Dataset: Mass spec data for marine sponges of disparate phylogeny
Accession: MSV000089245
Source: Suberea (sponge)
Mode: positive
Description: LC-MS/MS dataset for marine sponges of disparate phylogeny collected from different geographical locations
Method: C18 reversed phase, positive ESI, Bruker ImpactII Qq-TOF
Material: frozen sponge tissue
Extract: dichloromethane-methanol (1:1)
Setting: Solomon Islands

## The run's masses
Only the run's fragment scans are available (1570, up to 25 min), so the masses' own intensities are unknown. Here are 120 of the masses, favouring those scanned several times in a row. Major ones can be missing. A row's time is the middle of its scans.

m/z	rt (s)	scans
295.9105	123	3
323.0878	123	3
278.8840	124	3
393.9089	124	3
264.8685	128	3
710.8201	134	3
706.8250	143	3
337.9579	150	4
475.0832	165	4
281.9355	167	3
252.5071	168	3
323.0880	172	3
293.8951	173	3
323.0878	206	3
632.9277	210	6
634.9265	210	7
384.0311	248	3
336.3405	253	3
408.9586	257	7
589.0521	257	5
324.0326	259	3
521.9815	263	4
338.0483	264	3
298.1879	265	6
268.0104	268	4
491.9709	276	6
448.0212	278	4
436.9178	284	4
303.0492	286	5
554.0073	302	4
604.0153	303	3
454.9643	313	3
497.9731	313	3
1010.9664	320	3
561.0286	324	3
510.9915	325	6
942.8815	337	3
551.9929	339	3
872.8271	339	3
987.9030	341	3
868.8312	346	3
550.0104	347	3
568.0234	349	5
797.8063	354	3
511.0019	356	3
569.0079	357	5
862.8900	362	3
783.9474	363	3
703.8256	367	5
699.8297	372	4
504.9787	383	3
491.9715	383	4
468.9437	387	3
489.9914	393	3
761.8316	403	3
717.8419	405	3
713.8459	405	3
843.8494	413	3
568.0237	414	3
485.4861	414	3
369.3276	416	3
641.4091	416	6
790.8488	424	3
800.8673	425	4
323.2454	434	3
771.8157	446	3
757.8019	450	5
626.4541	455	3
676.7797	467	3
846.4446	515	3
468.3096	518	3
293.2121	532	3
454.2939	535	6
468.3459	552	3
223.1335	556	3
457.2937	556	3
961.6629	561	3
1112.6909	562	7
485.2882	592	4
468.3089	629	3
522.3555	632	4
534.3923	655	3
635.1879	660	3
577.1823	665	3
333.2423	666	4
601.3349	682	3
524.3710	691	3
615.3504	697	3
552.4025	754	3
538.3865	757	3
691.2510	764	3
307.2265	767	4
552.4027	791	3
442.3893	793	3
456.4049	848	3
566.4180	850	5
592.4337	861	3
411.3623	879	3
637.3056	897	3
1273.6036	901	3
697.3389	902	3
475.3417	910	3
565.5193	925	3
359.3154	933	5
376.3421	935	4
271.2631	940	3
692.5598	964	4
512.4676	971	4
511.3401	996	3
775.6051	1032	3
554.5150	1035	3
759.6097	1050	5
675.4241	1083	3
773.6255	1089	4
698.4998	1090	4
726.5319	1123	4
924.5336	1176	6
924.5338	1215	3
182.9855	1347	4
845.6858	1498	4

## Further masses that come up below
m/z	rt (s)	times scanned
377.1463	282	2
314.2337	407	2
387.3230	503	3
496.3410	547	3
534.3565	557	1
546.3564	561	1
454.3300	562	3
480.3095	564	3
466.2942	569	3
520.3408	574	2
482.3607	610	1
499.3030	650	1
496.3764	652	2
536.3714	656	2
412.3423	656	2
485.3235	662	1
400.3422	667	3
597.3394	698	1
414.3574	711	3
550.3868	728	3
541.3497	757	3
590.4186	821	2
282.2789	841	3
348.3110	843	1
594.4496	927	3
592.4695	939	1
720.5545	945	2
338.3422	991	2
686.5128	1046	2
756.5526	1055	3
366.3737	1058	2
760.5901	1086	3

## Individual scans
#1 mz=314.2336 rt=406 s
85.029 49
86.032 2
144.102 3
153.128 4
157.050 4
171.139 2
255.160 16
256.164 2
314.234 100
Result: acylcarnitine; CAR 10:1; C17H31NO4; [M+H]+. Double-bond position and branching are not determined.
Peak assignments: 314.234 C17H32NO4+ (precursor) | 255.160 C14H23O4+ loss of C3H9N | 157.050 C7H9O4+ | 153.128 C10H17O+ | 144.102 C7H14NO2+ | 85.029 C4H5O2+

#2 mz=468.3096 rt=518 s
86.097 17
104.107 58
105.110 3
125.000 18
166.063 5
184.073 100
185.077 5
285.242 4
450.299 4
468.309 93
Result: LPC 14:0, C22H46NO7P, [M+H]+; lysophosphatidylcholine by its class-specific fragments. The spectrum gives chain length, not branching or attachment site.
Peak assignments: 468.309 C22H47NO7P+ (precursor) | 450.299 C22H45NO6P+ loss of H2O | 285.242 C17H33O3+ | 184.073 C5H15NO4P+ | 166.063 C5H13NO3P+ | 125.000 C2H6O4P+ | 104.107 C5H14NO+ | 86.097 C5H12N+

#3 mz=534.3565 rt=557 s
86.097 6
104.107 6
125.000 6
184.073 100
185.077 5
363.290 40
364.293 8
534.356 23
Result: Fragments are those of a lysophosphatidylcholine. Mass fits LPC 19:2, C27H52NO7P, as [M+H]+.
Peak assignments: 534.356 C27H53NO7P+ (precursor) | 363.290 C23H39O3+ | 184.073 C5H15NO4P+ | 125.000 C2H6O4P+ | 104.107 C5H14NO+ | 86.097 C5H12N+

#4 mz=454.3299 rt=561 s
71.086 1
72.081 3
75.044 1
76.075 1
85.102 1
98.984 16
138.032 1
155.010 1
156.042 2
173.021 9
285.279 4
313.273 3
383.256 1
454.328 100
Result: [M+H]+ of C22H48NO6P; a weak lead is CCCCCCCCCCCCCCCCOCC(O)COP(=O)(O)OCCNC or something close to it.
Peak assignments: 454.328 C22H49NO6P+ (precursor) | 383.256 C18H40O6P+ loss of C4H9N | 313.273 C19H37O3+ | 285.279 C18H37O2+ | 173.021 C3H10O6P+ | 156.042 C3H11NO4P+ | 155.010 C3H8O5P+ | 138.032 C3H9NO3P+ | 98.984 H4O4P+ | 85.102 C6H13+ | 76.075 C3H10NO+ | 75.044 C3H7O2+ | 72.081 C4H10N+ | 71.086 C5H11+
Candidates for C22H48NO6P [M+H]+, with the chance of each: 21% CCCCCCCCCCCCCCCCOCC(O)COP(=O)(O)OCCNC | 79% not listed

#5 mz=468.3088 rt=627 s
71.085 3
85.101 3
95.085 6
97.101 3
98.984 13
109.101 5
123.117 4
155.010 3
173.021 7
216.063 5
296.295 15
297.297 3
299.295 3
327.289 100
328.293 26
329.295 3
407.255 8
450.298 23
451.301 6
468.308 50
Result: [M+H]+ of LPE 17:0, C22H46NO7P (rule-based lipid annotation).
Peak assignments: 468.308 C22H47NO7P+ (precursor) | 450.298 C22H45NO6P+ loss of H2O | 407.255 C20H40O6P+ loss of C2H7NO | 327.289 C20H39O3+ | 296.295 C19H38NO+ | 216.063 C5H15NO6P+ | 173.021 C3H10O6P+ | 109.101 C8H13+ | 98.984 H4O4P+ | 95.085 C7H11+

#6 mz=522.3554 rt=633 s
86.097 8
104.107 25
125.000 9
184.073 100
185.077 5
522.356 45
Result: [M+H]+ of LPC 18:1, C26H52NO7P (rule-based lipid annotation).
Peak assignments: 522.356 C26H53NO7P+ (precursor) | 184.073 C5H15NO4P+ | 125.000 C2H6O4P+ | 104.107 C5H14NO+ | 86.097 C5H12N+

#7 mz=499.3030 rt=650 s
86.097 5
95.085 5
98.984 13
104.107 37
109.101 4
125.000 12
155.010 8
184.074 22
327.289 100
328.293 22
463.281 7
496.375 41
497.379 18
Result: A weak lead: LPG 17:0, C23H47O9P, [M+H]+.
Peak assignments: 463.281 C23H44O7P+ loss of 2 H2O | 327.289 C20H39O3+ | 155.010 C3H8O5P+ | 125.000 C2H6O4P+ | 109.101 C8H13+ | 98.984 H4O4P+ | 95.085 C7H11+

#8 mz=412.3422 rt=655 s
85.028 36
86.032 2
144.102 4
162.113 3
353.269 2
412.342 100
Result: acylcarnitine; CAR 17:1; C24H45NO4; [M+H]+. Double-bond position and branching are not determined.
Peak assignments: 412.342 C24H46NO4+ (precursor) | 353.269 C21H37O4+ loss of C3H9N | 162.113 C7H16NO3+ | 144.102 C7H14NO2+ | 85.028 C4H5O2+

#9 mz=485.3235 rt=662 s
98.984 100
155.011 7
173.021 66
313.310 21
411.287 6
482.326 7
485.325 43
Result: A weak lead: LPG O-17:0, C23H49O8P, [M+H]+.
Peak assignments: 485.325 C23H50O8P+ (precursor) | 411.287 C20H44O6P+ loss of C3H6O2 | 313.310 C20H41O2+ | 173.021 C3H10O6P+ | 98.984 H4O4P+

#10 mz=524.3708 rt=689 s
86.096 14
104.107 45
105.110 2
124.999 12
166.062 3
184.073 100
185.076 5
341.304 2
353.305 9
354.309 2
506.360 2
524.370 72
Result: Lipid: LPC 18:0 (C26H54NO7P, [M+H]+).
Peak assignments: 524.370 C26H55NO7P+ (precursor) | 353.305 C22H41O3+ | 184.073 C5H15NO4P+ | 124.999 C2H6O4P+ | 104.107 C5H14NO+ | 86.096 C5H12N+

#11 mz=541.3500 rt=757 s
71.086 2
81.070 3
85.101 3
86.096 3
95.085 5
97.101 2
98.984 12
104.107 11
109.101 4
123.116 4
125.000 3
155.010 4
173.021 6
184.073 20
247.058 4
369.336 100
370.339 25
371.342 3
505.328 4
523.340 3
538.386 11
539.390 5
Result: Likely the lipid LPG 20:0 (C26H53O9P, [M+H]+).
Peak assignments: 369.336 C23H45O3+ | 247.058 C6H16O8P+ | 173.021 C3H10O6P+ | 98.984 H4O4P+ | 95.085 C7H11+

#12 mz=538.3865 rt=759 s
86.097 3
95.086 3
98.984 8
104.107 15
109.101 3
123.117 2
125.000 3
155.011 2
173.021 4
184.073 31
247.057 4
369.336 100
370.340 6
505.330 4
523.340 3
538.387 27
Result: Level 3: LPC 19:0 | C27H56NO7P | [M+H]+.
Peak assignments: 538.387 C27H57NO7P+ (precursor) | 369.336 C23H45O3+ | 184.073 C5H15NO4P+ | 104.107 C5H14NO+ | 98.984 H4O4P+

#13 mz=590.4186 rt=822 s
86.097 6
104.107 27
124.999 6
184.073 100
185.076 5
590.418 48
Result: Fragments are those of a lysophosphatidylcholine. Mass fits LPC 23:2, C31H60NO7P, as [M+H]+.
Peak assignments: 590.418 C31H61NO7P+ (precursor) | 184.073 C5H15NO4P+ | 124.999 C2H6O4P+ | 104.107 C5H14NO+ | 86.097 C5H12N+

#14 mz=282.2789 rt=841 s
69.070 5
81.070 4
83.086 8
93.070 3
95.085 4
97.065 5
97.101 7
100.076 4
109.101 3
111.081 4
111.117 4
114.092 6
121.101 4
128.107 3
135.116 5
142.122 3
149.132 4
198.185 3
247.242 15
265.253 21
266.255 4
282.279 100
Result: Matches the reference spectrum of FA 18:1 amide: C18H35NO, ion [M+H]+.
Peak assignments: 282.279 C18H36NO+ (precursor) | 265.253 C18H33O+ loss of NH3 | 247.242 C18H31+ loss of H2O + NH3 | 198.185 C12H24NO+ loss of C6H12 | 149.132 C11H17+ | 142.122 C8H16NO+ | 135.116 C10H15+ | 128.107 C7H14NO+ | 121.101 C9H13+ | 114.092 C6H12NO+ | 111.117 C8H15+ | 111.081 C7H11O+ | 109.101 C8H13+ | 100.076 C5H10NO+ | 97.101 C7H13+ | 97.065 C6H9O+ | 95.085 C7H11+ | 93.070 C7H9+ | 83.086 C6H11+ | 81.070 C6H9+

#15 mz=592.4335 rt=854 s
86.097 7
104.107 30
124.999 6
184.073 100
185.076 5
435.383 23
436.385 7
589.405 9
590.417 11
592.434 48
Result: [M+H]+ of LPC 23:1, C31H62NO7P (rule-based lipid annotation).
Peak assignments: 592.434 C31H63NO7P+ (precursor) | 435.383 C28H51O3+ | 184.073 C5H15NO4P+ | 124.999 C2H6O4P+ | 104.107 C5H14NO+ | 86.097 C5H12N+

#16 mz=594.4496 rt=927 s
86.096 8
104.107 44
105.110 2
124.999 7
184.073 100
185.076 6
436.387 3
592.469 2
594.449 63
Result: [M+H]+ of LPC 23:0, C31H64NO7P (rule-based lipid annotation). Branching and the place of the chain on the backbone are not determined.
Peak assignments: 594.449 C31H65NO7P+ (precursor) | 184.073 C5H15NO4P+ | 124.999 C2H6O4P+ | 104.107 C5H14NO+ | 86.096 C5H12N+

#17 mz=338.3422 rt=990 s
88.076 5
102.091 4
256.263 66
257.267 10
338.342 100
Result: [M+H]+ of C22H43NO; probably N-cyclohexylhexadecanamide, CCCCCCCCCCCCCCCC(=O)NC1CCCCC1 or a near isomer.
Peak assignments: 338.342 C22H44NO+ (precursor) | 256.263 C16H34NO+ loss of C6H10 | 102.091 C5H12NO+ | 88.076 C4H10NO+

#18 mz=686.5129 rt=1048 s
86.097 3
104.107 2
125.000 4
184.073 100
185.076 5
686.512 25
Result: ether phosphatidylcholine; PC O-30:3; C38H72NO7P; [M+H]+.
Peak assignments: 686.512 C38H73NO7P+ (precursor) | 184.073 C5H15NO4P+

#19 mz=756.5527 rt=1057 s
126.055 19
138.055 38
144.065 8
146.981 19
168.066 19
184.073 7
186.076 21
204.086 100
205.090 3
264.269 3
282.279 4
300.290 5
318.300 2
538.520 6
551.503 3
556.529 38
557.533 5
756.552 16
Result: Likely the lipid PC 34:3 (C42H78NO8P, [M+H]+). A better scan would help confirm this.
Peak assignments: 756.552 C42H79NO8P+ (precursor) | 556.529 C34H70NO4+ | 538.520 C34H68NO3+ | 300.290 C18H38NO2+ | 282.279 C18H36NO+ | 204.086 C8H14NO5+ | 186.076 C8H12NO4+ | 184.073 C5H15NO4P+ | 168.066 C8H10NO3+ | 144.065 C6H10NO3+ | 138.055 C7H8NO2+ | 126.055 C6H8NO2+

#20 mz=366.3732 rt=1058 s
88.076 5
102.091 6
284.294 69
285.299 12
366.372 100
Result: [M+H]+ of C24H47NO; probably N-cyclohexyloctadecanamide, CCCCCCCCCCCCCCCCCC(=O)NC1CCCCC1 or a near isomer.
Peak assignments: 366.372 C24H48NO+ (precursor) | 284.294 C18H38NO+ loss of C6H10 | 102.091 C5H12NO+ | 88.076 C4H10NO+

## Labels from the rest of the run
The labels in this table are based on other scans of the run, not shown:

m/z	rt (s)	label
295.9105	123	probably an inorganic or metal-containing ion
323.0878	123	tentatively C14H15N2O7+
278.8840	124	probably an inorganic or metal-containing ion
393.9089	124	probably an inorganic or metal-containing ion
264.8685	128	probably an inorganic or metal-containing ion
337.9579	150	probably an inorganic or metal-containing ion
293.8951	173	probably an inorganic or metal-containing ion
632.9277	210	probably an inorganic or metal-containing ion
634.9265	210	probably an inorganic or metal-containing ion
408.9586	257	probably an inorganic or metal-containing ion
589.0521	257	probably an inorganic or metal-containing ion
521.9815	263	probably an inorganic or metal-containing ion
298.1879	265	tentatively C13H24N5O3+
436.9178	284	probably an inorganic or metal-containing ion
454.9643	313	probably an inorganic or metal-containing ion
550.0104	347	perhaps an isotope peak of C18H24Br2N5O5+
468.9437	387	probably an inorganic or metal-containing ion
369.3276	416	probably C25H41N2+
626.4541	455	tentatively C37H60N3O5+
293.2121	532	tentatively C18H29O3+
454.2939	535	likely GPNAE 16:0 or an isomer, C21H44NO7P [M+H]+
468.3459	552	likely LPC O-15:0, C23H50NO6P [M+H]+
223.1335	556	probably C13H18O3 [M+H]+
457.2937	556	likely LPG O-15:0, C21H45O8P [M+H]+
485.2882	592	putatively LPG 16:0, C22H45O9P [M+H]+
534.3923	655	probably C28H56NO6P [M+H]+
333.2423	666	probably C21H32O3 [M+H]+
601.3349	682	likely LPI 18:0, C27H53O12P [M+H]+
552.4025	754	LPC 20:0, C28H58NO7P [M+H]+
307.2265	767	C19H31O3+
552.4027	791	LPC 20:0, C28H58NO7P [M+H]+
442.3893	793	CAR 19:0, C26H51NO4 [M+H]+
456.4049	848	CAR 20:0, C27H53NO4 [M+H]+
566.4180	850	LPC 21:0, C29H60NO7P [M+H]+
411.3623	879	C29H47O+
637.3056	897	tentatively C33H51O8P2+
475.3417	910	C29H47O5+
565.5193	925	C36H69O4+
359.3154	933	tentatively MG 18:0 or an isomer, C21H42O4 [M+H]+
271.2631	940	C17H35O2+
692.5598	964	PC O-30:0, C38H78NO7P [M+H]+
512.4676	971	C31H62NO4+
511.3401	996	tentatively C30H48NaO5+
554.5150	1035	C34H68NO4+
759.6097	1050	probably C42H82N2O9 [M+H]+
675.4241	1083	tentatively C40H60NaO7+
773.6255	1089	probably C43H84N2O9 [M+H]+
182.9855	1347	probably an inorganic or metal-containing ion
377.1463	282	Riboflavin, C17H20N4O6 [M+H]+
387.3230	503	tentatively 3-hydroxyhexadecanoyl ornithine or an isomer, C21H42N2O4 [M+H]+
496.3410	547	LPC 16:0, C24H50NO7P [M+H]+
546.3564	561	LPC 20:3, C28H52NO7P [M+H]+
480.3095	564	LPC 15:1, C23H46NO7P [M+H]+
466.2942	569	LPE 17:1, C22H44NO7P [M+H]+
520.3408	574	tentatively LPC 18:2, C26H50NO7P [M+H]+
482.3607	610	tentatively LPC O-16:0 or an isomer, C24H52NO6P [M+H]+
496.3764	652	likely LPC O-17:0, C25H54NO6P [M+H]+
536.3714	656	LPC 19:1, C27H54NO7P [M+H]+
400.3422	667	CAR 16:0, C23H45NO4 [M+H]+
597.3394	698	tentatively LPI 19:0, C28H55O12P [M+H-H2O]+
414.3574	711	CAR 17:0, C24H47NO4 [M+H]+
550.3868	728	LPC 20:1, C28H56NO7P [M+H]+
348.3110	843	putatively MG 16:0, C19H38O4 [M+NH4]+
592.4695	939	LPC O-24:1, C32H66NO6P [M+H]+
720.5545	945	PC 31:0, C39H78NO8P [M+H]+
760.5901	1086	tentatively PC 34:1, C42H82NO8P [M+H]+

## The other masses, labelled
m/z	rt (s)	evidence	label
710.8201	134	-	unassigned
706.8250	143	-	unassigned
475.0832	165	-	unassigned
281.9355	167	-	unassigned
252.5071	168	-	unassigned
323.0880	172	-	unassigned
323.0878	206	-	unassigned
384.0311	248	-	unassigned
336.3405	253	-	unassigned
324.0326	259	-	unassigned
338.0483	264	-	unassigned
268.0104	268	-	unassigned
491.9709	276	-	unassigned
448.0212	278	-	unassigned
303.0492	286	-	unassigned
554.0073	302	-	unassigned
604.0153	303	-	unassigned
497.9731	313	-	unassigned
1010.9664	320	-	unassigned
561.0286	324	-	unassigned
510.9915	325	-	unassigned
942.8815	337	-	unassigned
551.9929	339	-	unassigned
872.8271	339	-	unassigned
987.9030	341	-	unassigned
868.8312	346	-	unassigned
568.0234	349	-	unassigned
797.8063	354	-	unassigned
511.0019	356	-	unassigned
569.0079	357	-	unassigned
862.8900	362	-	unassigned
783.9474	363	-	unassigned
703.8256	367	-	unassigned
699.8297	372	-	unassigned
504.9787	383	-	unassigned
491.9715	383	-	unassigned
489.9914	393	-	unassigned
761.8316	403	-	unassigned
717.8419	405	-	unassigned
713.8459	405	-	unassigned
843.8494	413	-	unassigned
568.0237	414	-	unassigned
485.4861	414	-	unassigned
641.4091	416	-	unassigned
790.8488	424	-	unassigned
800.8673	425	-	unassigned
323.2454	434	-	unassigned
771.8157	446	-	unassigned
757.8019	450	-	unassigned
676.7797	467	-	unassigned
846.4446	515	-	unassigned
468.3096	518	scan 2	LPC 14:0, C22H46NO7P [M+H]+
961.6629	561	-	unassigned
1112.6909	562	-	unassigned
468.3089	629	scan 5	LPE 17:0, C22H46NO7P [M+H]+
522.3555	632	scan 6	LPC 18:1, C26H52NO7P [M+H]+
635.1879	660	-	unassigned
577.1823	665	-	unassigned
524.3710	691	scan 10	LPC 18:0, C26H54NO7P [M+H]+
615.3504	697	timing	probably [M+H]+ of the molecule that gives 597.3394 (tentatively LPI 19:0)
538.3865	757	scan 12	LPC 19:0, C27H56NO7P [M+H]+
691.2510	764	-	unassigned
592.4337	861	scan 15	LPC 23:1, C31H62NO7P [M+H]+
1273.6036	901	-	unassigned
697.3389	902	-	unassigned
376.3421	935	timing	probably [M+NH4]+ of the molecule that gives 359.3154 (tentatively MG 18:0 or an isomer)
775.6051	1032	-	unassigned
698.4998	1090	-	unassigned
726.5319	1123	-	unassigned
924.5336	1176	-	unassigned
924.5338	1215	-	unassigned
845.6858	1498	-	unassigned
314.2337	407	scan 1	CAR 10:1, C17H31NO4 [M+H]+
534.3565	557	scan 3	LPC 19:2, C27H52NO7P [M+H]+
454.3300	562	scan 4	tentatively CCCCCCCCCCCCCCCCOCC(O)COP(=O)(O)OCCNC or an isomer, C22H48NO6P [M+H]+
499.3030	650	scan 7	tentatively LPG 17:0, C23H47O9P [M+H]+
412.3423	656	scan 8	CAR 17:1, C24H45NO4 [M+H]+
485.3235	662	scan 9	tentatively LPG O-17:0, C23H49O8P [M+H]+
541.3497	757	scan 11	likely LPG 20:0, C26H53O9P [M+H]+
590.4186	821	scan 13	LPC 23:2, C31H60NO7P [M+H]+
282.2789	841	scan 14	putatively FA 18:1 amide, C18H35NO [M+H]+, usually a lab contaminant
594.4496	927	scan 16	LPC 23:0, C31H64NO7P [M+H]+
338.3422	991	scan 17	likely N-cyclohexylhexadecanamide or an isomer, C22H43NO [M+H]+, usually a lab contaminant
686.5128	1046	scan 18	PC O-30:3, C38H72NO7P [M+H]+
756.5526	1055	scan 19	likely PC 34:3, C42H78NO8P [M+H]+
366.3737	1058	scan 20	likely N-cyclohexyloctadecanamide or an isomer, C24H47NO [M+H]+, usually a lab contaminant

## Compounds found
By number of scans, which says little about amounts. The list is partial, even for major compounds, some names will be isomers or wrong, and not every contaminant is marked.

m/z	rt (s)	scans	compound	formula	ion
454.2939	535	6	likely GPNAE 16:0 or an isomer	C21H44NO7P	[M+H]+
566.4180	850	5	LPC 21:0	C29H60NO7P	[M+H]+
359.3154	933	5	tentatively MG 18:0 or an isomer	C21H42O4	[M+H]+
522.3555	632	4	LPC 18:1	C26H52NO7P	[M+H]+
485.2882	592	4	putatively LPG 16:0	C22H45O9P	[M+H]+
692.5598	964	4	PC O-30:0	C38H78NO7P	[M+H]+
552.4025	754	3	LPC 20:0	C28H58NO7P	[M+H]+
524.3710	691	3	LPC 18:0	C26H54NO7P	[M+H]+
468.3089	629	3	LPE 17:0	C22H46NO7P	[M+H]+
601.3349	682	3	likely LPI 18:0	C27H53O12P	[M+H]+
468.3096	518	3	LPC 14:0	C22H46NO7P	[M+H]+
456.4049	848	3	CAR 20:0	C27H53NO4	[M+H]+
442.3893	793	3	CAR 19:0	C26H51NO4	[M+H]+
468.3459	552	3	likely LPC O-15:0	C23H50NO6P	[M+H]+
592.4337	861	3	LPC 23:1	C31H62NO7P	[M+H]+
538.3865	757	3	LPC 19:0	C27H56NO7P	[M+H]+
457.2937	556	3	likely LPG O-15:0	C21H45O8P	[M+H]+
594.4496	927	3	LPC 23:0	C31H64NO7P	[M+H]+
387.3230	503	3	tentatively 3-hydroxyhexadecanoyl ornithine or an isomer	C21H42N2O4	[M+H]+
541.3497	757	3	likely LPG 20:0	C26H53O9P	[M+H]+
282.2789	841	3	putatively FA 18:1 amide, usually a lab contaminant	C18H35NO	[M+H]+
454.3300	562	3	tentatively CCCCCCCCCCCCCCCCOCC(O)COP(=O)(O)OCCNC or an isomer	C22H48NO6P	[M+H]+
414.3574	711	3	CAR 17:0	C24H47NO4	[M+H]+
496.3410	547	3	LPC 16:0	C24H50NO7P	[M+H]+
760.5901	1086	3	tentatively PC 34:1	C42H82NO8P	[M+H]+
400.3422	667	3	CAR 16:0	C23H45NO4	[M+H]+
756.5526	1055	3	likely PC 34:3	C42H78NO8P	[M+H]+
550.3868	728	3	LPC 20:1	C28H56NO7P	[M+H]+
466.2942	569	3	LPE 17:1	C22H44NO7P	[M+H]+
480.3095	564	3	LPC 15:1	C23H46NO7P	[M+H]+
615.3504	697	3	tentatively LPI 19:0	C28H55O12P	probably [M+H]+
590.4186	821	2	LPC 23:2	C31H60NO7P	[M+H]+
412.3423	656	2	CAR 17:1	C24H45NO4	[M+H]+
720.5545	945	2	PC 31:0	C39H78NO8P	[M+H]+
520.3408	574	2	tentatively LPC 18:2	C26H50NO7P	[M+H]+
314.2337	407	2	CAR 10:1	C17H31NO4	[M+H]+
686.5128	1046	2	PC O-30:3	C38H72NO7P	[M+H]+
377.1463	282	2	Riboflavin	C17H20N4O6	[M+H]+
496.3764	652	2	likely LPC O-17:0	C25H54NO6P	[M+H]+
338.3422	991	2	likely N-cyclohexylhexadecanamide or an isomer, usually a lab contaminant	C22H43NO	[M+H]+
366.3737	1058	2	likely N-cyclohexyloctadecanamide or an isomer, usually a lab contaminant	C24H47NO	[M+H]+
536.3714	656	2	LPC 19:1	C27H54NO7P	[M+H]+
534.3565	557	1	LPC 19:2	C27H52NO7P	[M+H]+
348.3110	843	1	putatively MG 16:0	C19H38O4	[M+NH4]+
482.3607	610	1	tentatively LPC O-16:0 or an isomer	C24H52NO6P	[M+H]+
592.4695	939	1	LPC O-24:1	C32H66NO6P	[M+H]+
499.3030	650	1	tentatively LPG 17:0	C23H47O9P	[M+H]+
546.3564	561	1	LPC 20:3	C28H52NO7P	[M+H]+
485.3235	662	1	tentatively LPG O-17:0	C23H49O8P	[M+H]+